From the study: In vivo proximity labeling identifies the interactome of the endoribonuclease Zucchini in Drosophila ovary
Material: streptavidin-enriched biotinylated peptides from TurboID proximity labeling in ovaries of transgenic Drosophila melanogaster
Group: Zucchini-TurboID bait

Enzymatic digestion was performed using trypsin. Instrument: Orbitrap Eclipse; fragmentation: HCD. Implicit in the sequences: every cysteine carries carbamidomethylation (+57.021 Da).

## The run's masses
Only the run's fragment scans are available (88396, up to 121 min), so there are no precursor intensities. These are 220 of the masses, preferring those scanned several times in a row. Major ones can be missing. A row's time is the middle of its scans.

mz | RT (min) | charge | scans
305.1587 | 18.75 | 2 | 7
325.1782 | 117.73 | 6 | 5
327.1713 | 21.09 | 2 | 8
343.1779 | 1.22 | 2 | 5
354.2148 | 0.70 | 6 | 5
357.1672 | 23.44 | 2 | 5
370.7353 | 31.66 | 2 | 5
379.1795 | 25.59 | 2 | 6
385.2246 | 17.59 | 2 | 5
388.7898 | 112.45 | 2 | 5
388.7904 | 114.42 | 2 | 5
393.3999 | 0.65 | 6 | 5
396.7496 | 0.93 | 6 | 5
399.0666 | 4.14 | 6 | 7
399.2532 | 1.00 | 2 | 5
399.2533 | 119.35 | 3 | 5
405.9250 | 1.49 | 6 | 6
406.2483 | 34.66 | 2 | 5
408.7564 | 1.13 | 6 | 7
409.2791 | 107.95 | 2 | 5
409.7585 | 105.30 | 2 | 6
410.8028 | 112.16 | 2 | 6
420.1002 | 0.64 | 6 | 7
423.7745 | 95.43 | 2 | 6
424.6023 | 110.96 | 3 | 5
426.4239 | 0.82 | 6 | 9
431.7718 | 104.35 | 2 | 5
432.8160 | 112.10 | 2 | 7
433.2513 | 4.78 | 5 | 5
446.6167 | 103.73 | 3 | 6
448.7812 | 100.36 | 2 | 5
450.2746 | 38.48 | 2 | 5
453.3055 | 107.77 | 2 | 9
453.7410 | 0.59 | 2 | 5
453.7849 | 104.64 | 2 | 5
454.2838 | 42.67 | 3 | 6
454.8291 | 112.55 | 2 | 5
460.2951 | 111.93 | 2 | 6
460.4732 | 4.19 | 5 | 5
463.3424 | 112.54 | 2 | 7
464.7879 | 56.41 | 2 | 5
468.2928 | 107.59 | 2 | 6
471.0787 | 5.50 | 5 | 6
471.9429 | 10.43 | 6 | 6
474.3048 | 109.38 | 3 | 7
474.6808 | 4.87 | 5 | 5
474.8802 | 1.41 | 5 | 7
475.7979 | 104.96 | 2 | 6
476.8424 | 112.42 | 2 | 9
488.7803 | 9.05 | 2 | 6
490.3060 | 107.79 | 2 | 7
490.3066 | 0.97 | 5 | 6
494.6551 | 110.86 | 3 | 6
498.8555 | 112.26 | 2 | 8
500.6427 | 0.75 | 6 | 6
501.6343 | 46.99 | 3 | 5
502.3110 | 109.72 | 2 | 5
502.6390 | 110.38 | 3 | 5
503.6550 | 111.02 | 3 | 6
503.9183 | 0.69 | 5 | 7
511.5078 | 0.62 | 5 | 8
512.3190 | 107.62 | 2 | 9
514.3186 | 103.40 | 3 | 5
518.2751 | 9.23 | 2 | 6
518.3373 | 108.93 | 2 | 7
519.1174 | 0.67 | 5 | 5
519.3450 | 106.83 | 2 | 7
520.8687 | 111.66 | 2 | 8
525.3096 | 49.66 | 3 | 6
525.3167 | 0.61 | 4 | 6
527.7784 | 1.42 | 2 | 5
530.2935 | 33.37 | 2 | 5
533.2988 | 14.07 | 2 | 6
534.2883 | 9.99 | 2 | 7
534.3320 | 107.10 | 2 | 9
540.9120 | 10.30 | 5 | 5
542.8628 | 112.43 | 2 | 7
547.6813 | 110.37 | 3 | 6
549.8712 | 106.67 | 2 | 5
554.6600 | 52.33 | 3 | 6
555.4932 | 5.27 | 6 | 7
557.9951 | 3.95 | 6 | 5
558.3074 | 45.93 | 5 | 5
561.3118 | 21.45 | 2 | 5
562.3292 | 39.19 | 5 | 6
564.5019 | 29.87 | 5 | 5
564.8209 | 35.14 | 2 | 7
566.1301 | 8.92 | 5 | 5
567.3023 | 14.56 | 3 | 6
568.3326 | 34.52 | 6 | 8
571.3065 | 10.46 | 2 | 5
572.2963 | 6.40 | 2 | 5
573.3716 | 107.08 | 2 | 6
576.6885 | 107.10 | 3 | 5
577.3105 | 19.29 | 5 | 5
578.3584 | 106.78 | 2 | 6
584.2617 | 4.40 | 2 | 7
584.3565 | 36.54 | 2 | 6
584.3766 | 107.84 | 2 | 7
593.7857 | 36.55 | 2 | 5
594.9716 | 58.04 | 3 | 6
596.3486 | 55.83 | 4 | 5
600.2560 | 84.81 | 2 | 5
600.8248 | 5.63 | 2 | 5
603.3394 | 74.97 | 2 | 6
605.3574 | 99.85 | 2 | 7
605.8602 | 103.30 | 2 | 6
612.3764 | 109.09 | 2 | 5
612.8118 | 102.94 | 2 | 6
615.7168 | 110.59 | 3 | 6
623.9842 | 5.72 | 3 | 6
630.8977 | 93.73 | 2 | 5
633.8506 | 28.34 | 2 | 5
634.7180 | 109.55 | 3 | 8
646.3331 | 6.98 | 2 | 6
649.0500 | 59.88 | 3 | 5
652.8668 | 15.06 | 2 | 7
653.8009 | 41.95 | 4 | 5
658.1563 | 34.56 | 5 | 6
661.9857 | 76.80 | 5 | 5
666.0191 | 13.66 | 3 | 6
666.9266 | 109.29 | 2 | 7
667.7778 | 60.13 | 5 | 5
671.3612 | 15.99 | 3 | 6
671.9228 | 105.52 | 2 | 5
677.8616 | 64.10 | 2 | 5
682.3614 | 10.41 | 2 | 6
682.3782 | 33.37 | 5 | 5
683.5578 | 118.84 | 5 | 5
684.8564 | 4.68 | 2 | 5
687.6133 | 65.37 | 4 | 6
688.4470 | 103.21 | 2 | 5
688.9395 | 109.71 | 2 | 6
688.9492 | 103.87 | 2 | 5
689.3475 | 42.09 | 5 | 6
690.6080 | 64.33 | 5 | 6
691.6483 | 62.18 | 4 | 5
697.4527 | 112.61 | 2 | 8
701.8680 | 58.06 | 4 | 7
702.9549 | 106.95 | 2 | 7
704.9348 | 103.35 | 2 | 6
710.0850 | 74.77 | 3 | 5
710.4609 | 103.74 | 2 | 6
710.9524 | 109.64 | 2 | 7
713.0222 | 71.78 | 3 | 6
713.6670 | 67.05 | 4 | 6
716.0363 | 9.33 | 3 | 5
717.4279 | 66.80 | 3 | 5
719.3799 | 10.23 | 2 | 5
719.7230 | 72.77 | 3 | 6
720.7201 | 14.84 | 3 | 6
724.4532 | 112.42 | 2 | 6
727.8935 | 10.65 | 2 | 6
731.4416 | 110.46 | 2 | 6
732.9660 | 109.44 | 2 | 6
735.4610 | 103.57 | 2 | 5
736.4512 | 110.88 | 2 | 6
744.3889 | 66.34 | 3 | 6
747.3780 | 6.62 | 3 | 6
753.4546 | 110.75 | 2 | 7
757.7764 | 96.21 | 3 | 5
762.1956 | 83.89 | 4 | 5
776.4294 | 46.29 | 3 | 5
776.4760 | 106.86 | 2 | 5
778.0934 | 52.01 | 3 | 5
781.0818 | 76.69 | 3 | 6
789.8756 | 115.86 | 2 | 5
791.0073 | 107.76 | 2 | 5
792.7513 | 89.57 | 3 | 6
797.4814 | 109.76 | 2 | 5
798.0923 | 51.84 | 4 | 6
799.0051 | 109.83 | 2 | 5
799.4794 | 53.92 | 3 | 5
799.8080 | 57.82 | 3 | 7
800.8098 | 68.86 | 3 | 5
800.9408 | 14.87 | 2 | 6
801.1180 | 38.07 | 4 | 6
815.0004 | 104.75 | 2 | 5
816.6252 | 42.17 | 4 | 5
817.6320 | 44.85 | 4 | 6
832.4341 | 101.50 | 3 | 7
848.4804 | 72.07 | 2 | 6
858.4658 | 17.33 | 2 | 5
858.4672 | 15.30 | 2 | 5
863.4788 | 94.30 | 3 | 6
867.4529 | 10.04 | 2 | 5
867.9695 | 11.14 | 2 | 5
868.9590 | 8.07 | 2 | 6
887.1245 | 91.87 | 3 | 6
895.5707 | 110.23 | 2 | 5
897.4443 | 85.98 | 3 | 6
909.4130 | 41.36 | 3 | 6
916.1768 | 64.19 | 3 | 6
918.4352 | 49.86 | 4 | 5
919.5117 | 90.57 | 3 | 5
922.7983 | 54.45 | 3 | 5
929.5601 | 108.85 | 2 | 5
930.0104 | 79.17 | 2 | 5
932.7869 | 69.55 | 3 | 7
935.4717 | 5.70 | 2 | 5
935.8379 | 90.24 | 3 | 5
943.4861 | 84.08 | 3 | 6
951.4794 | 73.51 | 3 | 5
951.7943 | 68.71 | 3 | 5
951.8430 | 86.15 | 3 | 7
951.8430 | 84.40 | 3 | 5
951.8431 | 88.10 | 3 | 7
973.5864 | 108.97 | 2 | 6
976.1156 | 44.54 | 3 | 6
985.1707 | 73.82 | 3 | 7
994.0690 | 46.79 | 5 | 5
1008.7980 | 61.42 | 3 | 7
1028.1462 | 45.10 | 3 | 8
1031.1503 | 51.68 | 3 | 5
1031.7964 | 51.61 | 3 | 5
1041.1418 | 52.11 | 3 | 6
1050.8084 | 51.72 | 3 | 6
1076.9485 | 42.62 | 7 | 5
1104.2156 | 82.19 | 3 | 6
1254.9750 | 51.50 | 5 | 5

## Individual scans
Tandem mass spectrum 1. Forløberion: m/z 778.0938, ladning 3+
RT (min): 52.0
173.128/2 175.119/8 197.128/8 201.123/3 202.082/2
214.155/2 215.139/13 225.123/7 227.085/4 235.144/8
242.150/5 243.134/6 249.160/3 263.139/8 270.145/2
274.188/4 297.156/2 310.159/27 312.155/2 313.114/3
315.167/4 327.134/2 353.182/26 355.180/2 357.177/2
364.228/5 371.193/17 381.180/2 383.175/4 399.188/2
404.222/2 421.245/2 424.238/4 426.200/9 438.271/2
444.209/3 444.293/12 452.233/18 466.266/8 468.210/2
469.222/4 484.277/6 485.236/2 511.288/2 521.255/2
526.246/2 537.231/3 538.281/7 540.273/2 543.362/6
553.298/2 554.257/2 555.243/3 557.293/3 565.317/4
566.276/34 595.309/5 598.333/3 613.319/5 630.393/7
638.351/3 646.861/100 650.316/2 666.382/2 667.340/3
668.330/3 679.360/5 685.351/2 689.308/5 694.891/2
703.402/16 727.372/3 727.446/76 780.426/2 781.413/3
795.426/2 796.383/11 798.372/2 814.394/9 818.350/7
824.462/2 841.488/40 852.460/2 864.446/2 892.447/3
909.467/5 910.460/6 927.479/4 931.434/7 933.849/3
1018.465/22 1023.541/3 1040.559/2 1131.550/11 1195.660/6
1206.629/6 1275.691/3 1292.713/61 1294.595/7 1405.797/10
Peak annotations:
175.119: y1+ +R
274.188: y2+ +V
444.293: y4+ +GL
543.362: y5+ +V
630.393: y6+ +S
727.446: y7+ +P
364.228: y7++
841.488: y8+ +N
421.245: y8++
1195.660: y9+ +K[+226.0776]
598.333: y9++
1292.713: y10+ +P
646.861: y10++
1405.797: y11+ +L
703.402: y11++
243.134: b2+ +EI
371.193: b3+ +Q
484.277: b4+ +L
613.319: b5+ +E
814.394: b7+ +NS
927.479: b8+ +I
1040.559: b9+ +L
824.462: y8-NH3+
1275.691: y10-NH3+
638.351: y10-NH3++
694.891: y11-NH3++
225.123: b2-H2O+
353.182: b3-H2O+
466.266: b4-H2O+
595.309: b5-H2O+
796.383: b7-H2O+
909.467: b8-H2O+
910.460: b8-NH3+
1023.541: b9-NH3+
215.139: a2+
173.128: int. SI-CO
201.123: int. SI
202.082: int. NS
214.155: int. IQ-CO
242.150: int. IQ
297.156: int. NSI-H2O
315.167: int. NSI
357.177: int. LEN
424.238: int. PK[+226.0776]-CO
444.209: int. LENS
452.233: int. PK[+226.0776]
469.222: int. K[+226.0776]N
485.236: int. QLEN
565.317: int. LPK[+226.0776]
566.276: int. PK[+226.0776]N
679.360: int. LPK[+226.0776]N
Putative IDs:
  EIQLENSILPK[+226.0776]NPSVGLVR	0.90

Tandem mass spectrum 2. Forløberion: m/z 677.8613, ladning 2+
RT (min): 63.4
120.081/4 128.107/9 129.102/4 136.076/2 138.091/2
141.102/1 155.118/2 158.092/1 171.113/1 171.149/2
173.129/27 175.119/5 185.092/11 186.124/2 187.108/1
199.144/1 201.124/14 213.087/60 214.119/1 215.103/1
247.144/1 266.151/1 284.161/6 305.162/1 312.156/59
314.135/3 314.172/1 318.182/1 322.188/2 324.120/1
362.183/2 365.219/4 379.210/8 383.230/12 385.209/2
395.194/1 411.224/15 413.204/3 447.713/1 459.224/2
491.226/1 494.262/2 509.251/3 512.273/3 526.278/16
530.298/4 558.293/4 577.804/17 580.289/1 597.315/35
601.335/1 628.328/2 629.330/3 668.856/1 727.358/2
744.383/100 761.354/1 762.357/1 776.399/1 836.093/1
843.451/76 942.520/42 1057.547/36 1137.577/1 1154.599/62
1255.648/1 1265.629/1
Peak annotations:
175.119: y1+ +R
322.188: y2+ +F
379.210: y3+ +G
526.278: y4+ +F
597.315: y5+ +A
744.383: y6+ +F
843.451: y7+ +V
942.520: y8+ +V
1057.547: y9+ +D
1154.599: y10+ +P
577.804: y10++
1255.648: y11+ +T
628.328: y11++
201.124: b2+ +VT
413.204: b4+ +PD
512.273: b5+ +V
158.092: y1-NH3+
305.162: y2-NH3+
362.183: y3-NH3+
509.251: y4-NH3+
580.289: y5-NH3+
727.358: y6-NH3+
1137.577: y10-NH3+
395.194: b4-H2O+
494.262: b5-H2O+
173.129: a2+
385.209: a4+
668.856: precursor-H2O++
171.149: int. VV-CO
185.092: int. PD-CO
187.108: int. DV-CO
199.144: int. VV
213.087: int. PD
215.103: int. DV
247.144: int. VF
312.156: int. PDV
314.135: int. TPD
314.172: int. DVV
318.182: int. VFA
411.224: int. PDVV
558.293: int. PDVVF
629.330: int. PDVVFA
120.081: F immonium
Putative IDs:
  VTPDVVFAFGFR	0.99

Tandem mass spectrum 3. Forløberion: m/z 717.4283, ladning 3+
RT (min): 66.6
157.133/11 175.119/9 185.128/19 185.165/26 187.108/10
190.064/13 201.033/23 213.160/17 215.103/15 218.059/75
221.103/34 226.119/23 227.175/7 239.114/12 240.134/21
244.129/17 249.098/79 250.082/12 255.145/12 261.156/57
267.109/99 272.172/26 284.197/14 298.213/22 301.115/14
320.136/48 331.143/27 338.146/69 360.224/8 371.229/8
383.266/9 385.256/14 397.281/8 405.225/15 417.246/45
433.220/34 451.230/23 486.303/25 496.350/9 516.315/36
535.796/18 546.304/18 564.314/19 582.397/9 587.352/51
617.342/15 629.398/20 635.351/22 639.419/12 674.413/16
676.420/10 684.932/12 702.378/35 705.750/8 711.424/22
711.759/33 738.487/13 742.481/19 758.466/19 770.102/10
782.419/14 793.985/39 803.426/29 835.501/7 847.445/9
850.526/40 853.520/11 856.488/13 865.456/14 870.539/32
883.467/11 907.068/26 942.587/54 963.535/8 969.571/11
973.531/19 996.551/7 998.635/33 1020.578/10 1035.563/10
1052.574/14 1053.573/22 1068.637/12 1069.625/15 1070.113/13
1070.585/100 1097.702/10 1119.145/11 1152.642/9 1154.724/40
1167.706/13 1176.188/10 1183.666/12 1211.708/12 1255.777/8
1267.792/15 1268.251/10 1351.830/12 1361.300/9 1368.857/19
Peak annotations:
261.156: y2+ +NK
360.224: y3+ +V
417.246: y4+ +G
516.315: y5+ +V
629.398: y6+ +I
742.481: y7+ +L
870.539: y8+ +Q
998.635: y9+ +K
1097.702: y10+ +V
1154.724: y11+ +G
1368.857: y13+ +TL
684.932: y13++
758.466: y14++ +F
793.985: y15++ +A
850.526: y16++ +L
907.068: y17++ +L
942.587: y18++ +A
674.413: y19+++ +H
267.109: b2+ +EH
338.146: b3+ +A
451.230: b4+ +L
226.119: b4++
564.314: b5+ +L
635.351: b6+ +A
782.419: b7+ +F
883.467: b8+ +T
996.551: b9+ +L
1053.573: b10+ +G
1152.642: b11+ +V
244.129: y2-NH3+
853.520: y8-NH3+
1351.830: y13-NH3+
676.420: y13-NH3++
249.098: b2-H2O+
320.136: b3-H2O+
433.220: b4-H2O+
546.304: b5-H2O+
617.342: b6-H2O+
865.456: b8-H2O+
1035.563: b10-H2O+
239.114: a2+
711.424: precursor-H2O+++
711.759: precursor-NH3+++
157.133: int. AL-CO
185.128: int. AL
185.165: int. IV-CO
213.160: int. IV
227.175: int. LL
298.213: int. ALL
371.229: int. TLGV
383.266: int. LIVG
Putative IDs:
  EHALLAFTLGVKQLIVGVNK	0.99

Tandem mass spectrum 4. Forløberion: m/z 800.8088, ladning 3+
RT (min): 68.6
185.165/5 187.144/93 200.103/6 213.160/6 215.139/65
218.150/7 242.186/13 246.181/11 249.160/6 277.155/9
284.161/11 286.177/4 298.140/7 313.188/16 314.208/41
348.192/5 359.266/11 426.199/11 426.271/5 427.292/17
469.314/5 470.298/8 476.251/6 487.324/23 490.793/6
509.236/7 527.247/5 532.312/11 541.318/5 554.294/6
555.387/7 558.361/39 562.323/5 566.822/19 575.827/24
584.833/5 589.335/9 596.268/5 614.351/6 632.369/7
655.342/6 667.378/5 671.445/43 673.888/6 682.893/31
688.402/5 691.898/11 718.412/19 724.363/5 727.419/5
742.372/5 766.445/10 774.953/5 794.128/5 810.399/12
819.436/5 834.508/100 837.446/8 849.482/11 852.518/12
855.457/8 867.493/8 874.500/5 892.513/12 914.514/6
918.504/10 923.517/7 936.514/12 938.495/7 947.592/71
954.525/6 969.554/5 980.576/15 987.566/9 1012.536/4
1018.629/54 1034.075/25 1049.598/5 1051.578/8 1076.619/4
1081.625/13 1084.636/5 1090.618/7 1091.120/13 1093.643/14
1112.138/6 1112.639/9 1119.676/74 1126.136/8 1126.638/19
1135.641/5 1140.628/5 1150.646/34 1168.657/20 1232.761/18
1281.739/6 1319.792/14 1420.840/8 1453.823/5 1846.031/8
Peak annotations:
246.181: y2+ +VK
359.266: y3+ +L
487.324: y4+ +Q
558.361: y5+ +A
671.445: y6+ +I
834.508: y7+ +Y
947.592: y8+ +L
1018.629: y9+ +A
1119.676: y10+ +T
1232.761: y11+ +L
1319.792: y12+ +S
1420.840: y13+ +T
774.953: y14++ +Q
1846.031: y17+ +PAE
923.517: y17++
987.566: y18++ +K
1093.643: y20++ +VL
215.139: b2+ +TI
314.208: b3+ +V
427.292: b4+ +L
555.387: b5+ +K
852.518: b8+ +PAE
980.576: b9+ +Q
490.793: b9++
1081.625: b10+ +T
541.318: b10++
1168.657: b11+ +S
584.833: b11++
1281.739: b12+ +L
691.898: b13++ +T
1453.823: b14+ +A
727.419: b14++
469.314: y4-H2O+
470.298: y4-NH3+
766.445: y14-NH3++
914.514: y17-H2O++
1084.636: y20-H2O++
532.312: b10-H2O++
1150.646: b11-H2O+
575.827: b11-H2O++
632.369: b12-H2O++
682.893: b13-H2O++
718.412: b14-H2O++
187.144: a2+
185.165: int. IV-CO
200.103: int. AQ
213.160: int. IV
242.186: int. LK
249.160: int. LY-CO
277.155: int. LY
286.177: int. LTA
298.140: int. PAE
313.188: int. IAQ
348.192: int. ALY
426.199: int. PAEQ
426.271: int. IAQL
476.251: int. YIAQ
527.247: int. PAEQT
Putative IDs:
  TIVLKPAEQTSLTALYIAQLVK	0.99

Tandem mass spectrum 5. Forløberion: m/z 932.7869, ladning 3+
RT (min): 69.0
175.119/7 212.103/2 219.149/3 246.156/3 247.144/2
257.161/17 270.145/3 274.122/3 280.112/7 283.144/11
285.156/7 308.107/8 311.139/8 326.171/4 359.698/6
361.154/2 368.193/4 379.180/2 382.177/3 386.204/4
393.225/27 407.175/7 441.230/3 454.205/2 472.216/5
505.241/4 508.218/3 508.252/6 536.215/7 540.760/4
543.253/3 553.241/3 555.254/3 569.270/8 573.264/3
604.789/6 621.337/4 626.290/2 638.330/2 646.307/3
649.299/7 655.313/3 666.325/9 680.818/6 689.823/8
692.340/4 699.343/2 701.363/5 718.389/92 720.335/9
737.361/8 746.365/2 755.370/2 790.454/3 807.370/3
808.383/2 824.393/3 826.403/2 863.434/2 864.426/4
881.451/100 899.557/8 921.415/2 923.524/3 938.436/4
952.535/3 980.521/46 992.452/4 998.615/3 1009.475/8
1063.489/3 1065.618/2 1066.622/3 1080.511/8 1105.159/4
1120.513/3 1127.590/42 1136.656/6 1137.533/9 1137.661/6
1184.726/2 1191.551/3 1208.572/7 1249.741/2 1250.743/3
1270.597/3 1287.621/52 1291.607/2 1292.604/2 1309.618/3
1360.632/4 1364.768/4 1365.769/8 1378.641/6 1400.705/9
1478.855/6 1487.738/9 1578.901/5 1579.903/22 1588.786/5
Peak annotations:
175.119: y1+ +R
246.156: y2+ +A
393.225: y3+ +F
508.252: y4+ +D
621.337: y5+ +L
718.389: y6+ +P
359.698: y6++
881.451: y7+ +Y
441.230: y7++
980.521: y8+ +V
1127.590: y9+ +F
1287.621: y10+ +C
1400.705: y11+ +L
1487.738: y12+ +S
1588.786: y13+ +T
311.139: b2+ +YF
382.177: b3+ +A
553.241: b5+ +GN
666.325: b6+ +L
737.361: b7+ +A
824.393: b8+ +S
938.436: b10+ +GG
1009.475: b11+ +A
1080.511: b12+ +A
1137.533: b13+ +G
1208.572: b14+ +A
1309.618: b15+ +T
701.363: y6-NH3+
863.434: y7-H2O+
864.426: y7-NH3+
1270.597: y10-NH3+
692.340: y11-NH3++
536.215: b5-NH3+
649.299: b6-NH3+
720.335: b7-NH3+
807.370: b8-NH3+
921.415: b10-NH3+
992.452: b11-NH3+
1063.489: b12-NH3+
1120.513: b13-NH3+
1191.551: b14-NH3+
1291.607: b15-H2O+
1378.641: b16-H2O+
283.144: a2+
638.330: a6+
219.149: int. FV-CO
247.144: int. FV
274.122: int. LC
280.112: int. CF-CO
285.156: int. GNL
308.107: int. CF
326.171: int. PLD
361.154: int. SLC
386.204: int. NLAS
407.175: int. CFV
1292.604: b15-H2O+ isotope
Putative IDs:
  YFAGNLASGGAAGATSLCFVYPLDFAR	0.99

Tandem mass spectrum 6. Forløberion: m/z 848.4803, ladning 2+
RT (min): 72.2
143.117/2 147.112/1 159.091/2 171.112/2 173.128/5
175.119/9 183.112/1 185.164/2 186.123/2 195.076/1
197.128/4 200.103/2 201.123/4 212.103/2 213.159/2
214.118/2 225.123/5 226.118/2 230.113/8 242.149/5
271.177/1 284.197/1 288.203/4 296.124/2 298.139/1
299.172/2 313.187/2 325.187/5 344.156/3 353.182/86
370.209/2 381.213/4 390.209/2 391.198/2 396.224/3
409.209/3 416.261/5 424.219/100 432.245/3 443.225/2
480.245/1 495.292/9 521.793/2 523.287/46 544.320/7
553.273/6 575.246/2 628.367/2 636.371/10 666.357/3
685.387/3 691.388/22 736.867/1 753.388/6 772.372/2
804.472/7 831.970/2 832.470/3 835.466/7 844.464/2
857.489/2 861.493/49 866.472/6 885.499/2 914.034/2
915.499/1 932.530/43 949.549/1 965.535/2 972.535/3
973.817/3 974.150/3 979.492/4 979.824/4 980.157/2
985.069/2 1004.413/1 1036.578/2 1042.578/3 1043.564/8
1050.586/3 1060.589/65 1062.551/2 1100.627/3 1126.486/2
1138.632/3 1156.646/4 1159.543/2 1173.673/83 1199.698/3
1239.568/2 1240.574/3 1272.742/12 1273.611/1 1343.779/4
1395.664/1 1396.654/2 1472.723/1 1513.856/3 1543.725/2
Peak annotations:
175.119: y1+ +R
288.203: y2+ +L
416.261: y3+ +Q
544.320: y4+ +Q
691.388: y5+ +F
804.472: y6+ +I
861.493: y7+ +G
932.530: y8+ +A
1060.589: y9+ +Q
1173.673: y10+ +I
1272.742: y11+ +V
1343.779: y12+ +A
225.123: b2+ +[-17.0265]-QI
353.182: b3+ +Q
424.219: b4+ +A
523.287: b5+ +V
636.371: b6+ +I
835.466: b8+ +QA
271.177: y2-NH3+
844.464: y7-NH3+
915.499: y8-NH3+
1043.564: y9-NH3+
1156.646: y10-NH3+
628.367: y11-NH3++
197.128: a2+
325.187: a3+
396.224: a4+
495.292: a5+
143.117: int. AV-CO
171.112: int. AV
185.164: int. VI-CO
200.103: int. QA
213.159: int. VI
242.149: int. IQ
284.197: int. AVI
299.172: int. QAV
313.187: int. IQA
370.209: int. QQL
Putative IDs:
  [-17.0265]-QIQAVIQAGIFQQLR	0.99
Further peaks fit a co-eluting peptide: TQNVMAALSISNIVKSSLGPVGLDK (3+, m/z 848.13): y1+ 147.112, b2+ 230.113, b3+ 344.156, y4+ 432.245, b4+ 443.225, y7+ 685.387, y9+ 885.499, y10+ 972.535, y11+ 1100.627, y12+ 1199.698, y15+ 1513.856

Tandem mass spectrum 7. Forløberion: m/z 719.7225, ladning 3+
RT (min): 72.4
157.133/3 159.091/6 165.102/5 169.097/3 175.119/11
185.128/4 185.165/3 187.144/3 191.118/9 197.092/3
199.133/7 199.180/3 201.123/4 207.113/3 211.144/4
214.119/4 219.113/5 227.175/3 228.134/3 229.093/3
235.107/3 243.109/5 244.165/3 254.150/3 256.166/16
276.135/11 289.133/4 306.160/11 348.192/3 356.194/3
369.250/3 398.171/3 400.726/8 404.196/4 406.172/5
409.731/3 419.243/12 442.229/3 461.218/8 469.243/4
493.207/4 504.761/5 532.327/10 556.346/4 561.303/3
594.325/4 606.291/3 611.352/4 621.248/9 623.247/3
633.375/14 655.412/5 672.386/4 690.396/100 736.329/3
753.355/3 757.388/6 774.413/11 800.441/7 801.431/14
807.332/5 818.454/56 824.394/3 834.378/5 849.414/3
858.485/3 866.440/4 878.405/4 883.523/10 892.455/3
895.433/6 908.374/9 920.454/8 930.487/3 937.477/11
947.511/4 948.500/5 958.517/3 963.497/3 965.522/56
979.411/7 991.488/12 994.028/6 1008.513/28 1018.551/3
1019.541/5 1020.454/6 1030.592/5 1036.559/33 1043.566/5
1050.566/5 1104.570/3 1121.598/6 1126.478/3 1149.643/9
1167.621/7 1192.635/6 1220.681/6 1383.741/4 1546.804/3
Peak annotations:
175.119: y1+ +R
306.160: y2+ +M
419.243: y3+ +I
532.327: y4+ +L
633.375: y5+ +T
690.396: y6+ +G
818.454: y7+ +Q
409.731: y7++
965.522: y8+ +F
1036.559: y9+ +A
1149.643: y10+ +L
1220.681: y11+ +A
1383.741: y12+ +Y
1546.804: y13+ +Y
1043.566: y18++
256.166: b3+ +AAL
369.250: b4+ +L
611.352: b6+ +NQ
774.413: b7+ +Y
937.477: b8+ +Y
1008.513: b9+ +A
1121.598: b10+ +L
1192.635: b11+ +A
289.133: y2-NH3+
672.386: y6-H2O+
800.441: y7-H2O+
801.431: y7-NH3+
400.726: y7-H2O++
947.511: y8-H2O+
948.500: y8-NH3+
1018.551: y9-H2O+
1019.541: y9-NH3+
594.325: b6-NH3+
757.388: b7-NH3+
920.454: b8-NH3+
991.488: b9-NH3+
1104.570: b10-NH3+
157.133: int. AL-CO
185.128: int. AL
191.118: int. AF-CO
199.180: int. LL-CO
207.113: int. YA-CO
219.113: int. AF
227.175: int. LL
228.134: int. LN
235.107: int. YA
243.109: int. NQ
276.135: int. FQ
348.192: int. YAL
356.194: int. LNQ
398.171: int. YYA
406.172: int. NQY
Putative IDs:
  AALLNQYYALAFQGTLIMR	0.99
Further peaks fit a co-eluting peptide: ASGKLVVLDFFATWCGPCK (3+, m/z 719.36): y3+ 404.196, y4+ 461.218, b6+ 556.346, y5+ 621.248, b7+ 655.412, y6+ 807.332, b9+ 883.523, y7+ 908.374, y8+ 979.411, b10+ 1030.592, y9+ 1126.478

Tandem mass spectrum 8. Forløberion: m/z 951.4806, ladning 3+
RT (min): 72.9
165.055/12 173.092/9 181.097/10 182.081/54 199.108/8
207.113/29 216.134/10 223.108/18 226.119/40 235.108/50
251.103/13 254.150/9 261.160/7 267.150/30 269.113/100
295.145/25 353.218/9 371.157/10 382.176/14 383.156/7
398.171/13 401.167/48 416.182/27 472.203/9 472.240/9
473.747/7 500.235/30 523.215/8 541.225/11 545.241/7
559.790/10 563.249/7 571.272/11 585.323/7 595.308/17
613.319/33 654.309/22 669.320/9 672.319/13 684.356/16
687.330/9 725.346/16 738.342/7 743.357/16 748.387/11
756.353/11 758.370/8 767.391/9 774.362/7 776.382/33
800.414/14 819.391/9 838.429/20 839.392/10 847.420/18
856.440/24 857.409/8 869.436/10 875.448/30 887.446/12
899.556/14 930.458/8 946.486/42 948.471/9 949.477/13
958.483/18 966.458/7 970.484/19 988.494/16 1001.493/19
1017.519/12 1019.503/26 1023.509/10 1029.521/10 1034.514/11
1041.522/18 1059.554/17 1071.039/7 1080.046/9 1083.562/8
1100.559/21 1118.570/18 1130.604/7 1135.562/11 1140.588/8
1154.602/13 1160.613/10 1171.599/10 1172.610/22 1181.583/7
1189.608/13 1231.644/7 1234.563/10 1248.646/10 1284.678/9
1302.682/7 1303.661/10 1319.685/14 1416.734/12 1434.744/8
Peak annotations:
182.081: y1+ +Y
269.113: y2+ +S
416.182: y3+ +F
563.249: y4+ +F
1234.563: y11+
725.346: y13++ +SK
173.092: b2+ +AT
743.357: b8+
856.440: b9+ +L
1019.503: b10+ +Y
1118.570: b11+ +V
1189.608: b12+ +A
1302.682: b13+ +L
251.103: y2-H2O+
398.171: y3-H2O+
545.241: y4-H2O+
226.119: b3-H2O+
838.429: b9-H2O+
1001.493: b10-H2O+
1100.559: b11-H2O+
1171.599: b12-H2O+
1284.678: b13-H2O+
1029.521: b21-H2O++
1080.046: b22-H2O++
216.134: a3+
371.157: int. PDGT
382.176: int. FFS
401.167: int. PTSD
500.235: int. PTSDV
613.319: int. PTSDVL
Putative IDs:
  ATAPTSDVLYVALTSKPDGTSTLFFSY	0.99

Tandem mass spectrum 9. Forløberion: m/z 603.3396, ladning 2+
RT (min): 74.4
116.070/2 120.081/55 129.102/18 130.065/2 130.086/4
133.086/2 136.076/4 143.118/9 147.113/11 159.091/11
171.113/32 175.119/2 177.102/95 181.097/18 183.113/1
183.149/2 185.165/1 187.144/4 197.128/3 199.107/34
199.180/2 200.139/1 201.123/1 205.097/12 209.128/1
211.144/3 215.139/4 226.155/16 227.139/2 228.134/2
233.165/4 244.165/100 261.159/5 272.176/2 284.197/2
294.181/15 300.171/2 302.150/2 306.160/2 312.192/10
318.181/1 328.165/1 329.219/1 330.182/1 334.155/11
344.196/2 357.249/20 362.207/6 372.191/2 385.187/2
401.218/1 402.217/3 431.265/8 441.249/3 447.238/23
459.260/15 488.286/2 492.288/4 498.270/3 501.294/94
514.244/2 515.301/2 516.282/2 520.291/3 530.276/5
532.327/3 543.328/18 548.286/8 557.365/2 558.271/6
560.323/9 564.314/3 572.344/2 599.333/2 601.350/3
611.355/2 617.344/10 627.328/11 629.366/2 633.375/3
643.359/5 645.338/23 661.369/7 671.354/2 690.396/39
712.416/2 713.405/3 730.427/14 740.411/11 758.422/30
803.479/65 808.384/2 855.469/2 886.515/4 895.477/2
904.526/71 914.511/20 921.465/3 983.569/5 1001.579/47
Peak annotations:
147.113: y1+ +K
244.165: y2+ +P
357.249: y3+ +L
543.328: y4+ +W
690.396: y5+ +F
803.479: y6+ +L
904.526: y7+ +T
1001.579: y8+ +P
501.294: y8++
205.097: b2+ +GF
302.150: b3+ +P
516.282: b5+ +TL
129.102: y1-H2O+
130.086: y1-NH3+
226.155: y2-H2O+
227.139: y2-NH3+
886.515: y7-H2O+
983.569: y8-H2O+
492.288: y8-H2O++
385.187: b4-H2O+
498.270: b5-H2O+
645.338: b6-H2O+
177.102: a2+
488.286: a5+
171.113: int. PT-CO
181.097: int. PT-H2O
183.149: int. LP-CO
187.144: int. TL-CO
197.128: int. TL-H2O
199.107: int. PT
211.144: int. LP
215.139: int. TL
233.165: int. LF-CO
261.159: int. LF
272.176: int. WL-CO
294.181: int. PTL-H2O
300.171: int. WL
306.160: int. FW-CO
312.192: int. PTL
334.155: int. FW
344.196: int. TLF-H2O
362.207: int. TLF
447.238: int. LFW
459.260: int. FPTL
548.286: int. TLFW
560.323: int. LFWL
758.422: int. PTLFWL
120.081: F immonium
159.091: W immonium
Putative IDs:
  GFPTLFWLPK	0.99

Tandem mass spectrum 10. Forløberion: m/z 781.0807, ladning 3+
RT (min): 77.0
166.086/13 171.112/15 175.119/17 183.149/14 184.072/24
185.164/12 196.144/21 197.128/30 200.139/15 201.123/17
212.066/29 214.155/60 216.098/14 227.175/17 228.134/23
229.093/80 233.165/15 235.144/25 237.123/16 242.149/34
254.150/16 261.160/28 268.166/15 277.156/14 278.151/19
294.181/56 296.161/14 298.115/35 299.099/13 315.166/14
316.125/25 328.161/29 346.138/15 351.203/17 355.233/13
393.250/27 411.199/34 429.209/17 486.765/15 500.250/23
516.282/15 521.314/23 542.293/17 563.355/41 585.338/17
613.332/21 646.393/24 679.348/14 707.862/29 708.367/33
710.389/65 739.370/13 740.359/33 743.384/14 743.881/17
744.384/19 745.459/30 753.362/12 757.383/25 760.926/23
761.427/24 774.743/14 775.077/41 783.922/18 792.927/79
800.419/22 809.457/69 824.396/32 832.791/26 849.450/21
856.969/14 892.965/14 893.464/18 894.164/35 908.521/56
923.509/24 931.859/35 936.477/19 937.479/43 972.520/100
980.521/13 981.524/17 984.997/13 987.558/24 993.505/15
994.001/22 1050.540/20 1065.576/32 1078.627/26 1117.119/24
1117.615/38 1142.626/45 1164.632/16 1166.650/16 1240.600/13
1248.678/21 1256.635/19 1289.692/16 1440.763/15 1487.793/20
Peak annotations:
294.181: y2+ +FK
393.250: y3+ +V
197.128: y3++
563.355: y5+ +GL
710.389: y6+ +M[+15.9949]
809.457: y7+ +V
972.520: y8+ +Y
486.765: y8++
1142.626: y10+ +GI
1289.692: y11+ +F
1487.793: y13+ +PT
792.927: y14++ +P
229.093: b2+ +NN
316.125: b3+ +S
429.209: b4+ +L
542.293: b5+ +L
757.383: b7+ +NT
1256.635: b12+
277.156: y2-NH3+
646.393: y6-CH4SO+
745.459: y7-CH4SO+
908.521: y8-CH4SO+
1078.627: y10-CH4SO+
760.926: y14-CH4SO++
783.922: y14-H2O++
212.066: b2-NH3+
298.115: b3-H2O+
299.099: b3-NH3+
411.199: b4-H2O+
739.370: b7-H2O+
740.359: b7-NH3+
775.077: precursor-H2O+++
278.151: int. TPP-H2O
296.161: int. TPP
315.166: int. NSL
500.250: int. PPTFG
516.282: int. PTFGI
613.332: int. PPTFGI
679.348: int. PTFGIY
761.427: y14-CH4SO++ isotope
Putative IDs:
  NNSLLNTPPTFGIYVM[+15.9949]GLVFK	0.99

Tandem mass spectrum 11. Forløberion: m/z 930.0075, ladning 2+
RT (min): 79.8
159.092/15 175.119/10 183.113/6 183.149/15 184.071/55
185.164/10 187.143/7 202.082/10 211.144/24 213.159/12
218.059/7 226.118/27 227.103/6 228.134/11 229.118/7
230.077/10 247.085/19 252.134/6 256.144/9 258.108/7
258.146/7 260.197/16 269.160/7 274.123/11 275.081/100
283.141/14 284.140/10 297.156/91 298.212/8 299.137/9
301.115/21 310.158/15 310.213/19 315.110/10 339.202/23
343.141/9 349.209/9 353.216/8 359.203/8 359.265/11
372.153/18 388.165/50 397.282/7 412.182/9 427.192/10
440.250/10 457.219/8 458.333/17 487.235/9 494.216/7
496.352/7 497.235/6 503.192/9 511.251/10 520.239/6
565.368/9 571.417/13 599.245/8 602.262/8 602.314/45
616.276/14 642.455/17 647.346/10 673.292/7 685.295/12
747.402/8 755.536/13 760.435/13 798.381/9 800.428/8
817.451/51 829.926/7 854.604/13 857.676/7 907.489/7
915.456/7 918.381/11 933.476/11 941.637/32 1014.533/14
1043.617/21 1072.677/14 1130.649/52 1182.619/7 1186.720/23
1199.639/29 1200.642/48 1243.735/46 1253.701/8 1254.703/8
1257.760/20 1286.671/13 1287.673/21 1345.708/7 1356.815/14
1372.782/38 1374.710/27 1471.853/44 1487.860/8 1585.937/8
Peak annotations:
175.119: y1+ +R
647.346: y6+
760.435: y7+ +I
817.451: y8+ +G
1043.617: y10+ +II
1130.649: y11+ +S
1243.735: y12+ +L
1356.815: y13+ +L
1487.860: y14+ +M
230.077: b2+ +ND
301.115: b3+ +A
372.153: b4+ +A
503.192: b5+ +M
616.276: b6+ +L
800.428: y8-NH3+
599.245: b6-NH3+
798.381: b8-H2O+
202.082: a2+
Putative IDs:
  NDAAMLLSIIGITNTVGR	0.99

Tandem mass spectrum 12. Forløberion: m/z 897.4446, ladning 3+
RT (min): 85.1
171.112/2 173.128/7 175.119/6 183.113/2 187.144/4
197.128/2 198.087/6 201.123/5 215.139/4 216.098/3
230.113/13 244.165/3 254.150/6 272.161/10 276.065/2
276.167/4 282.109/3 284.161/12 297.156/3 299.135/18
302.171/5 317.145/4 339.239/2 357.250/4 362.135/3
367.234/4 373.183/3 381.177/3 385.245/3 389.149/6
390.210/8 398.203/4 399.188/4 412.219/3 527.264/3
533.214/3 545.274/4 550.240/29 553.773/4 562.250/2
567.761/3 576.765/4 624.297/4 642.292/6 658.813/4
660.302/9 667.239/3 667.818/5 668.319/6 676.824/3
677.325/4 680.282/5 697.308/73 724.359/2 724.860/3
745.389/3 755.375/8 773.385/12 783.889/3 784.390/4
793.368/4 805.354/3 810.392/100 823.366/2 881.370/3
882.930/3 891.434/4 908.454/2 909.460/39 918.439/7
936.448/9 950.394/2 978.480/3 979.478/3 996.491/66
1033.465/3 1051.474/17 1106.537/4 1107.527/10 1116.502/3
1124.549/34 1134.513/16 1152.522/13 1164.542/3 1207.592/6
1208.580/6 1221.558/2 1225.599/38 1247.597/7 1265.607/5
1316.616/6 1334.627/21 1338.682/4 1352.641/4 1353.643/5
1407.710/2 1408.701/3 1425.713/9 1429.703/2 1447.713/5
Peak annotations:
175.119: y1+ +R
276.167: y2+ +T
390.210: y3+ +N
550.240: y4+ +C
697.308: y5+ +F
810.392: y6+ +I
909.460: y7+ +V
996.491: y8+ +S
1124.549: y9+ +Q
1225.599: y10+ +T
1338.682: y11+ +I
1425.713: y12+ +S
171.112: b2+ +LG
272.161: b3+ +T
385.245: b4+ +L
545.274: b5+ +C
660.302: b6+ +D
773.385: b7+ +L
936.448: b8+ +Y
1051.474: b9+ +D
1152.522: b10+ +T
1265.607: b11+ +L
1352.641: b12+ +S
373.183: y3-NH3+
533.214: y4-NH3+
680.282: y5-NH3+
793.368: y6-NH3+
978.480: y8-H2O+
1106.537: y9-H2O+
1107.527: y9-NH3+
553.773: y9-H2O++
1207.592: y10-H2O+
1208.580: y10-NH3+
1407.710: y12-H2O+
254.150: b3-H2O+
367.234: b4-H2O+
527.264: b5-H2O+
642.292: b6-H2O+
755.375: b7-H2O+
918.439: b8-H2O+
1033.465: b9-H2O+
1134.513: b10-H2O+
1247.597: b11-H2O+
1334.627: b12-H2O+
1447.713: b13-H2O+
244.165: a3+
357.250: a4+
745.389: a7+
908.454: a8+
891.434: precursor-H2O+++
173.128: int. LS-CO
183.113: int. LS-H2O
187.144: int. TL-CO
197.128: int. TL-H2O
198.087: int. QS-H2O
201.123: int. LS
215.139: int. TL
216.098: int. QS
230.113: int. TQ
276.065: int. CD
284.161: int. TLS-H2O
299.135: int. TQS-H2O
302.171: int. TLS
317.145: int. TQS
389.149: int. LCD
979.478: y8-H2O+ isotope
1353.643: b12+ isotope
1408.701: y12-H2O+ isotope
Putative IDs:
  LGTLCDLYDTLSITQSVIFCNTR	0.99

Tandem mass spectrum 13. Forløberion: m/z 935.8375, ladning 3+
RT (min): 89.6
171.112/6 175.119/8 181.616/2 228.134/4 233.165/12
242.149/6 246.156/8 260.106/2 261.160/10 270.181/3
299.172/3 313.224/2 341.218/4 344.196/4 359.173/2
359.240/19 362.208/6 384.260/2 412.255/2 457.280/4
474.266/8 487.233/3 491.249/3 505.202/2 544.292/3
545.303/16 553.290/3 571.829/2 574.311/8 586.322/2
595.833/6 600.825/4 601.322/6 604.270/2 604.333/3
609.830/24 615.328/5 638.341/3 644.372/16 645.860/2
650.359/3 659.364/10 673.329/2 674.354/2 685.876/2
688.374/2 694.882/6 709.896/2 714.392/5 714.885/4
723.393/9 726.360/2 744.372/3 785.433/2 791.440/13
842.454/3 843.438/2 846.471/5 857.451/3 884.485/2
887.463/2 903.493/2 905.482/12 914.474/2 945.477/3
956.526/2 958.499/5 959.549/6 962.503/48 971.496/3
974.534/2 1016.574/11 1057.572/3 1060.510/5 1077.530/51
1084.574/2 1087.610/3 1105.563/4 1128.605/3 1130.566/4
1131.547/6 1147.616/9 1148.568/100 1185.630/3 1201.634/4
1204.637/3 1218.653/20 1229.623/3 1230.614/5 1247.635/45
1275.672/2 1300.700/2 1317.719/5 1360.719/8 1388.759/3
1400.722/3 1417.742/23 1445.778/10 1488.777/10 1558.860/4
Peak annotations:
175.119: y1+ +R
246.156: y2+ +A
359.240: y3+ +I
474.266: y4+ +D
545.303: y5+ +A
644.372: y6+ +V
791.440: y7+ +F
905.482: y8+ +N
962.503: y9+ +G
1077.530: y10+ +D
1148.568: y11+ +A
1247.635: y12+ +V
1360.719: y13+ +L
1417.742: y14+ +G
1488.777: y15+ +A
261.160: b2+ +IF
362.208: b3+ +T
604.333: b5+ +IE
846.471: b7+ +KN
959.549: b8+ +I
1016.574: b9+ +G
1147.616: b10+ +M
574.311: b10++
1218.653: b11+ +A
609.830: b11++
1317.719: b12+ +V
659.364: b12++
1388.759: b13+ +A
694.882: b13++
1445.778: b14+ +G
723.393: b14++
1558.860: b15+ +L
945.477: y9-NH3+
1060.510: y10-NH3+
1130.566: y11-H2O+
1131.547: y11-NH3+
1229.623: y12-H2O+
1230.614: y12-NH3+
1400.722: y14-NH3+
344.196: b3-H2O+
457.280: b4-H2O+
586.322: b5-H2O+
1201.634: b11-NH3+
600.825: b11-H2O++
601.322: b11-NH3++
1300.700: b12-NH3+
650.359: b12-H2O++
685.876: b13-H2O++
714.392: b14-H2O++
714.885: b14-NH3++
233.165: a2+
171.112: int. IG
228.134: int. NI
242.149: int. AVA
260.106: int. GMA
270.181: int. GLV
299.172: int. AVAG
341.218: int. VAGL
359.173: int. GMAV
491.249: int. FTIE
Putative IDs:
  IFTIEKNIGMAVAGLVADGNFVADIAR	0.99

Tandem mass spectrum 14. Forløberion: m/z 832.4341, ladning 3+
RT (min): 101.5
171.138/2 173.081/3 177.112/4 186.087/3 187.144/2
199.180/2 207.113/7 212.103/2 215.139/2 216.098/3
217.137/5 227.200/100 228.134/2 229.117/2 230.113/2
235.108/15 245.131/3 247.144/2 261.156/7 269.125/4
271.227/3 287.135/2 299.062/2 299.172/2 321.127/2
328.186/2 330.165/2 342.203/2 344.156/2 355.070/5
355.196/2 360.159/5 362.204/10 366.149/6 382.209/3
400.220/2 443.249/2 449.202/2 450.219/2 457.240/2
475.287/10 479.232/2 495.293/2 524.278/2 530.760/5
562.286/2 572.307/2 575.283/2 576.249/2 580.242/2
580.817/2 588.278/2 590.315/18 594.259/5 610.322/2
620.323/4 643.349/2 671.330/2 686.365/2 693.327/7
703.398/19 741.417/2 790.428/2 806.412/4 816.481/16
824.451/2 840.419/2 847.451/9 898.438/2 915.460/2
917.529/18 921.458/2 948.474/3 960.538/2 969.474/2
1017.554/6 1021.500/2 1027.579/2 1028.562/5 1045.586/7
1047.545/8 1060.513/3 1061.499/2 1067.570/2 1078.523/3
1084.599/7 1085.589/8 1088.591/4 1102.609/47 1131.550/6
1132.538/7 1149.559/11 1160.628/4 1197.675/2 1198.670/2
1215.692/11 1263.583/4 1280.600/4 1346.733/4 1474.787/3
Peak annotations:
261.156: y2+ +NK
362.204: y3+ +T
475.287: y4+ +L
590.315: y5+ +D
703.398: y6+ +I
816.481: y7+ +L
917.529: y8+ +T
1045.586: y9+ +Q
1102.609: y10+ +G
1215.692: y11+ +I
1346.733: y12+ +M
1474.787: y14+ +GA
235.108: b2+ +YA
366.149: b3+ +M
479.232: b4+ +L
594.259: b5+ +D
693.327: b6+ +V
806.412: b7+ +L
1021.500: b9+ +NT
1078.523: b10+ +G
1149.559: b11+ +A
1280.600: b12+ +M
572.307: y5-H2O+
686.365: y6-NH3+
1027.579: y9-H2O+
1028.562: y9-NH3+
1084.599: y10-H2O+
1085.589: y10-NH3+
1197.675: y11-H2O+
1198.670: y11-NH3+
576.249: b5-H2O+
1060.513: b10-H2O+
1061.499: b10-NH3+
1131.550: b11-H2O+
1132.538: b11-NH3+
1263.583: b12-NH3+
207.113: a2+
186.087: int. GQ
187.144: int. TL-CO
212.103: int. QT-H2O
215.139: int. TL
216.098: int. NT
217.137: int. ML-CO
228.134: int. LN
229.117: int. LD
230.113: int. QT
245.131: int. ML
269.125: int. GQT-H2O
287.135: int. GQT
299.172: int. IGQ
328.186: int. LDV
330.165: int. DLT
342.203: int. LID
344.156: int. NTGA
360.159: int. MLD
400.220: int. IGQT
443.249: int. TLID
Putative IDs:
  YAMLDVLNTGAMIGQTLIDLTNK	0.99

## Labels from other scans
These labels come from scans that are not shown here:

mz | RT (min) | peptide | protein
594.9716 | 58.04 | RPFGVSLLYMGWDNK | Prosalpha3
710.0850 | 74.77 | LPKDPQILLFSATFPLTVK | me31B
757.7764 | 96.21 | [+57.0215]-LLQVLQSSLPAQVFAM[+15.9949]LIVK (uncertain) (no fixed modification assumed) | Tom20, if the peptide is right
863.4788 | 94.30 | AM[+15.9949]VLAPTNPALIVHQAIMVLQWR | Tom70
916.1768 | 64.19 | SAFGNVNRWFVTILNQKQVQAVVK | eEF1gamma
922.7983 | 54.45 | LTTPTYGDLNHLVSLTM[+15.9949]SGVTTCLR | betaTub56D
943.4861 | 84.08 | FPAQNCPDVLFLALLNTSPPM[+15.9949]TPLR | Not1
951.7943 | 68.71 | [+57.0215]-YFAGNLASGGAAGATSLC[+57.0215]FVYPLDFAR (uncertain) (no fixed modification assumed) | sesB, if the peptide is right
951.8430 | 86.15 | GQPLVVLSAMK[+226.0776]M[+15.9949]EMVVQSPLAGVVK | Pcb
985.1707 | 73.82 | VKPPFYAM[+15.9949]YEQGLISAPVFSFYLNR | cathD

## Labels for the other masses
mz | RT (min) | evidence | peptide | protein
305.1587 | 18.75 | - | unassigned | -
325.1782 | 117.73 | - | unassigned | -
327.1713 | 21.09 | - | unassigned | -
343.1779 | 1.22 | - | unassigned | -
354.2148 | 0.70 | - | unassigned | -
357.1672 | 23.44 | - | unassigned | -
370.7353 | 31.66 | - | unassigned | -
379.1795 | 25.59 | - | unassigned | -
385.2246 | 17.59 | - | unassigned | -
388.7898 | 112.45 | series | probably an ethoxylated polymer, in a series with steps of C2H4O | -
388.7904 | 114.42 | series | probably an ethoxylated polymer, in a series with steps of C2H4O | -
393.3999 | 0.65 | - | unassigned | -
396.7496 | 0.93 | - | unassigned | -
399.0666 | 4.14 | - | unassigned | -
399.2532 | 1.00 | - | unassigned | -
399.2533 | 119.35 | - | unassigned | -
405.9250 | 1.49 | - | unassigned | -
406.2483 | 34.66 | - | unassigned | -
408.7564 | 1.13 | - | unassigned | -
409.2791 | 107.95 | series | probably an ethoxylated polymer, in a series with steps of C2H4O | -
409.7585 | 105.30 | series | probably an ethoxylated polymer, in a series with steps of C2H4O | -
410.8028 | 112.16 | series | probably an ethoxylated polymer, in a series with steps of C2H4O | -
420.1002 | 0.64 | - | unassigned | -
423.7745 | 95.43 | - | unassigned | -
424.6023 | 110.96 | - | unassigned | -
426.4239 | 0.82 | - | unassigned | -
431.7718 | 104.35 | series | probably an ethoxylated polymer, in a series with steps of C2H4O | -
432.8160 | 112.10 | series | probably an ethoxylated polymer, in a series with steps of C2H4O | -
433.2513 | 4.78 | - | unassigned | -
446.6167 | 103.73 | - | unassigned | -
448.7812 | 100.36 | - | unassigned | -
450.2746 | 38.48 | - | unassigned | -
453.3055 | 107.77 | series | probably an ethoxylated polymer, in a series with steps of C2H4O | -
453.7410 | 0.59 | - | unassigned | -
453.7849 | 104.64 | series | probably an ethoxylated polymer, in a series with steps of C2H4O | -
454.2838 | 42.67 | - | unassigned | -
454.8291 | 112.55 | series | probably an ethoxylated polymer, in a series with steps of C2H4O | -
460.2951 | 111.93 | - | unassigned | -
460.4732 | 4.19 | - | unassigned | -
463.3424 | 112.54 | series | probably an ethoxylated polymer, in a series with steps of C2H4O | -
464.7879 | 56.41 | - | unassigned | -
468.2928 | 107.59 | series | probably an ethoxylated polymer, in a series with steps of C2H4O | -
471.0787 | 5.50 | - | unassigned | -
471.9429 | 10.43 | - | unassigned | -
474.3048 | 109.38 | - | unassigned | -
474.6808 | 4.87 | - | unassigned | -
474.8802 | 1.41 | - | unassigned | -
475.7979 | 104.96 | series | probably an ethoxylated polymer, in a series with steps of C2H4O | -
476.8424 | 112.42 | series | probably an ethoxylated polymer, in a series with steps of C2H4O | -
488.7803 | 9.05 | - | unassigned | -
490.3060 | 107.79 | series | probably an ethoxylated polymer, in a series with steps of C2H4O | -
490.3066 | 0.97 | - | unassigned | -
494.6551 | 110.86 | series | probably an ethoxylated polymer, in a series with steps of C2H4O | -
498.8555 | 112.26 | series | probably an ethoxylated polymer, in a series with steps of C2H4O | -
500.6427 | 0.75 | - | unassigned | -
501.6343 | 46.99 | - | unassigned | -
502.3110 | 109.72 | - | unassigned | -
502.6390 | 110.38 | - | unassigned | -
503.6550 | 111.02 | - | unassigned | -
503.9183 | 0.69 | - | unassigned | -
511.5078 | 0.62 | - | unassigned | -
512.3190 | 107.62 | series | probably an ethoxylated polymer, in a series with steps of C2H4O | -
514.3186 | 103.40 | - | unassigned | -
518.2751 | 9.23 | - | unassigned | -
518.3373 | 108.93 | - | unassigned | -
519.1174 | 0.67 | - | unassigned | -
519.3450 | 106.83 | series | probably an ethoxylated polymer, in a series with steps of C2H4O | -
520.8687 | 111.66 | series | probably an ethoxylated polymer, in a series with steps of C2H4O | -
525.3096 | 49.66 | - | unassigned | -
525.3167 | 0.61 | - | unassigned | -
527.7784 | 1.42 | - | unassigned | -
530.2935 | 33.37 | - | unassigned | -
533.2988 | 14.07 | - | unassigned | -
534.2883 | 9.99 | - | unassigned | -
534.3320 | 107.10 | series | probably an ethoxylated polymer, in a series with steps of C2H4O | -
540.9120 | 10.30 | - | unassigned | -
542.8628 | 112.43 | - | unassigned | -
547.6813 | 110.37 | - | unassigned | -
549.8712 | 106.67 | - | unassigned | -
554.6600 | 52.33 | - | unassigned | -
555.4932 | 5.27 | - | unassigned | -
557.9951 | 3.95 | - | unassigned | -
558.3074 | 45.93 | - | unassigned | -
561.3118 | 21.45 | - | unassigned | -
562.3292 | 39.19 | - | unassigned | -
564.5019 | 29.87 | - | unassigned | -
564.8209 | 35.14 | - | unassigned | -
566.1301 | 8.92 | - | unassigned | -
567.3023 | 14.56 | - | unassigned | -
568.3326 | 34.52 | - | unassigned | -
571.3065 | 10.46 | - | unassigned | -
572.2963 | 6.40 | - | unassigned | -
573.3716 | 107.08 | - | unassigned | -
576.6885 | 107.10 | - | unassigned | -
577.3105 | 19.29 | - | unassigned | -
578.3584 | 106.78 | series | probably an ethoxylated polymer, in a series with steps of C2H4O | -
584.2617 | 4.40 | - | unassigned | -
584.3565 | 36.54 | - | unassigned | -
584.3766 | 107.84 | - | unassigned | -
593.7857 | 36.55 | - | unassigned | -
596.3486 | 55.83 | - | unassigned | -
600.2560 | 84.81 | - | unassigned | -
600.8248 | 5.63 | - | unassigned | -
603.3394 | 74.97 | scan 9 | GFPTLFWLPK | Protein disulfide-isomerase (Q9TWZ1)
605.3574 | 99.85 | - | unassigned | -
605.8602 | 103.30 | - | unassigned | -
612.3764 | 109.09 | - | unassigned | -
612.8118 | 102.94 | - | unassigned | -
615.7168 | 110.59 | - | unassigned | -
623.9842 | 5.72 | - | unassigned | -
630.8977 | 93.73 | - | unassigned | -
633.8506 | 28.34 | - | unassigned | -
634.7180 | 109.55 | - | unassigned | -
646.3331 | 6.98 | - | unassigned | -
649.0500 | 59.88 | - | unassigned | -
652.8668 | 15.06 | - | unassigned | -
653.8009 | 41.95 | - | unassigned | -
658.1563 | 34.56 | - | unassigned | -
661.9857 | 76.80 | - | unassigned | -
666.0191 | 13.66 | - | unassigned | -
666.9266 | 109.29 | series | probably an ethoxylated polymer, in a series with steps of C2H4O | -
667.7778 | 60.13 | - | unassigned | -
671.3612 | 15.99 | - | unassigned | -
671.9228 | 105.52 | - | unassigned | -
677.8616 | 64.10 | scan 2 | VTPDVVFAFGFR | RpS24
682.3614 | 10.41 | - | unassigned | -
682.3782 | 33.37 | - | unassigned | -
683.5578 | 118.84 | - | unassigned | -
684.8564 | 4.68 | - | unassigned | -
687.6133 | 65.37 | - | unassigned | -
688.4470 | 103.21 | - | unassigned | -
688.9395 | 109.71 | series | probably an ethoxylated polymer, in a series with steps of C2H4O | -
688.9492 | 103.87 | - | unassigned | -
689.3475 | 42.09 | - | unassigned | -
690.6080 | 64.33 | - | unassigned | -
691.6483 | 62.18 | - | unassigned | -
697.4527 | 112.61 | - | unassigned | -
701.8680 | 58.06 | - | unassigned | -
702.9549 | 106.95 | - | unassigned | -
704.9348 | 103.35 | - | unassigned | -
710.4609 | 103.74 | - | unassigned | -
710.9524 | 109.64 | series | probably an ethoxylated polymer, in a series with steps of C2H4O | -
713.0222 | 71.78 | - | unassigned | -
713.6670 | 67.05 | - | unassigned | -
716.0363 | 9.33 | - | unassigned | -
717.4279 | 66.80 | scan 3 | EHALLAFTLGVKQLIVGVNK | eEF1alpha1 (or a close relative)
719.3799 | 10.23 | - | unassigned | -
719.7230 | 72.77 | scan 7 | AALLNQYYALAFQGTLIMR | GluProRS
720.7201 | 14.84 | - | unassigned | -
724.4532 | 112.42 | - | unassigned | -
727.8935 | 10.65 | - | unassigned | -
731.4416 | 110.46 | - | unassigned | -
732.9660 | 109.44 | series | probably an ethoxylated polymer, in a series with steps of C2H4O | -
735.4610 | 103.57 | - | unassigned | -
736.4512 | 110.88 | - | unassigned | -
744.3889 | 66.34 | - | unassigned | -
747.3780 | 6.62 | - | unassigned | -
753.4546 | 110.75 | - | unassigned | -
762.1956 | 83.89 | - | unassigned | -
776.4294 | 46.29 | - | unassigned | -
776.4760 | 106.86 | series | probably an ethoxylated polymer, in a series with steps of C2H4O | -
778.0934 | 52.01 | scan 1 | EIQLENSILPK[+226.0776]NPSVGLVR | Tango11
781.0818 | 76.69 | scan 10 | NNSLLNTPPTFGIYVM[+15.9949]GLVFK | Psat
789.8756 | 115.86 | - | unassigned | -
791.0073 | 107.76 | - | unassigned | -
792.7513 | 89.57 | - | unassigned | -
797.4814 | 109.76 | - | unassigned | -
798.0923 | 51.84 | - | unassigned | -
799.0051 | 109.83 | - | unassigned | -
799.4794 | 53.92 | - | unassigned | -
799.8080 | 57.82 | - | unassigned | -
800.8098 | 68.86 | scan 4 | TIVLKPAEQTSLTALYIAQLVK | Aldh
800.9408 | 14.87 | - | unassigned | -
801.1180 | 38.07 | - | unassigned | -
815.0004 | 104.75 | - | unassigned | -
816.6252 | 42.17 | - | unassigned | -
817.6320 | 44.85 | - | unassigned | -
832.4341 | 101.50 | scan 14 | YAMLDVLNTGAMIGQTLIDLTNK | Yp3
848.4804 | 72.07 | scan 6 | [-17.0265]-QIQAVIQAGIFQQLR | Pen
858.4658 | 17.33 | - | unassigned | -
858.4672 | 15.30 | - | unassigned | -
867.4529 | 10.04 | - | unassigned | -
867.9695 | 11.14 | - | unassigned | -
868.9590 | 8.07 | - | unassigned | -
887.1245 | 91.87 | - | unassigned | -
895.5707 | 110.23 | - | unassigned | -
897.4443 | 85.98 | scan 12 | LGTLCDLYDTLSITQSVIFCNTR | eIF4A
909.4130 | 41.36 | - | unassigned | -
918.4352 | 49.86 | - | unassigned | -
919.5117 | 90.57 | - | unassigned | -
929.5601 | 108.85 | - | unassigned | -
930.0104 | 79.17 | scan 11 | NDAAMLLSIIGITNTVGR | GH22266p (Q9W0L6)
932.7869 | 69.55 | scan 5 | YFAGNLASGGAAGATSLCFVYPLDFAR | sesB
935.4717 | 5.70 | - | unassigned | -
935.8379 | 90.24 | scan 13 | IFTIEKNIGMAVAGLVADGNFVADIAR | Prosalpha7
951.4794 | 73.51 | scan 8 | ATAPTSDVLYVALTSKPDGTSTLFFSY | yellow-g-RA
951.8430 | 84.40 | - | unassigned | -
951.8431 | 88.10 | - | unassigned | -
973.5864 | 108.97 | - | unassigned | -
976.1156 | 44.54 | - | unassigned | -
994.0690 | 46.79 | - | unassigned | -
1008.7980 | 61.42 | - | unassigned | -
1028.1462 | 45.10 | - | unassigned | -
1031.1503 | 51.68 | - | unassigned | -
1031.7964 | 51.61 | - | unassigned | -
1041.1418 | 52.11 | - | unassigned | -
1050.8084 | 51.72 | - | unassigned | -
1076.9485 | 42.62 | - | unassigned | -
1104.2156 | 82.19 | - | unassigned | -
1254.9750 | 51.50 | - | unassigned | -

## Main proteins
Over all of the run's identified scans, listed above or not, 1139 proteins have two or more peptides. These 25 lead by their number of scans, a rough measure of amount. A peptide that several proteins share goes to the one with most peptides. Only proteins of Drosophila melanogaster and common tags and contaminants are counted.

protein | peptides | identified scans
Elongation factor 1-alpha 1 (eEF1alpha1, P08736) | 56 | 492
ADP,ATP carrier protein (sesB, Q26365) | 76 | 305
Vitellogenin-3 (Yp3, P06607) | 47 | 202
Eukaryotic translation elongation factor 2 (eEF2, P13060) | 58 | 152
Alcohol dehydrogenase (Adh, P00334) | 26 | 149
Apolipophorins (apolpp, Q9V496) | 74 | 146
Actin-5C (Act5C, P10987) | 40 | 143
ATP-dependent RNA helicase me31b (me31B, P23128) | 56 | 139
Large ribosomal subunit protein eL6 (RpL6, Q9V9W3) | 31 | 125
Small ribosomal subunit protein eS6 (RpS6, P29327) | 15 | 115
transketolase (Tkt, Q9VHN7) | 44 | 114
Fatty acid synthase (FASN1, B7Z001) | 48 | 112
Large ribosomal subunit protein uL10 (RpLP0, P19889) | 26 | 108
Small ribosomal subunit protein uS3 (RpS3, Q06559) | 40 | 106
Eukaryotic initiation factor 4A (eIF4A, Q02748) | 39 | 105
Elongation factor 1-gamma (eEF1gamma, Q9NJH0) | 45 | 99
Large ribosomal subunit protein uL3 (RpL3, O16797) | 31 | 97
Tubulin alpha-3 chain (alphaTub84D, P06605) (or a close relative) | 32 | 94
Large ribosomal subunit protein P2 (RpLP2, P05389) | 9 | 94
Small ribosomal subunit protein uS5 (RpS2, P31009) | 29 | 93
Large ribosomal subunit protein eL18 (RpL18, Q9VS34) | 24 | 88
ATP synthase subunit alpha, mitochondrial (blw, P35381) | 28 | 86
GH01576p (msk, Q86NK4) | 31 | 85
26S proteasome non-ATPase regulatory subunit 1 (Rpn2, Q9V3P6) | 30 | 85
T-complex protein 1 subunit alpha (CCT1, P12613) | 28 | 83

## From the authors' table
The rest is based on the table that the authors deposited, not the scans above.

== Zucchini-TurboID versus cytosolic NES-TurboID proximity labeling in Drosophila melanogaster ovaries ==

Zucchini (Zuc) is an endoribonuclease on the outer mitochondrial membrane that cuts piRNA precursors during piRNA biogenesis, the small-RNA pathway that silences transposons in the germline and somatic follicle cells of the ovary. Ovaries from transgenic flies expressing Zuc fused to the biotin ligase TurboID were compared with ovaries expressing TurboID carrying a nuclear export signal, which labels the cytoplasm broadly. Biotinylated peptides were captured on streptavidin and measured by label-free mass spectrometry, so higher values mark proteins lying close to the bait.

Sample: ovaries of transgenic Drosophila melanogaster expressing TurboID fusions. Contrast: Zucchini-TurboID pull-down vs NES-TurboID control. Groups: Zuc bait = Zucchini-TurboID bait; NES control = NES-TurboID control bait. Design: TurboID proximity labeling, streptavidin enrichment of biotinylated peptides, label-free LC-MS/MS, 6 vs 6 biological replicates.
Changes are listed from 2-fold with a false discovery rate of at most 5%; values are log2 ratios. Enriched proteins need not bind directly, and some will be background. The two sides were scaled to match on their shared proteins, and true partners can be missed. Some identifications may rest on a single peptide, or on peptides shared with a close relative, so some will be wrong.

Of 4337 proteins tested, 8 were enriched.

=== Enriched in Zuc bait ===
RE73736p (spoon): +2.4, q=0.002; Transmembrane GTPase Marf (Marf): +2.4, q=0.0006; Diamond (dind): +2.2, q=0.003; CDGSH iron-sulfur domain protein (Cisd): +2.1, q=0.002; Deterin (Det): +2.0, q=0.001; Sphingosine-1-phosphate lyase (Sply): +1.8, q=0.03; DnaJ-like-2, isoform A (Droj2): +1.2, q=0.03.

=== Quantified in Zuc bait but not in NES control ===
Mitochondrial cardiolipin hydrolase (zuc): 6/6 replicates.

Apart from the bait itself, the enriched proteins include outer mitochondrial membrane residents such as the mitofusin Marf and the iron-sulfur protein Cisd, matching Zuc's location. A general outer-membrane bait might label some of the same proteins, so some of these enrichments may reflect proximity on the mitochondrial surface rather than a specific partnership. Labeling was stronger in three of the six Zuc replicates.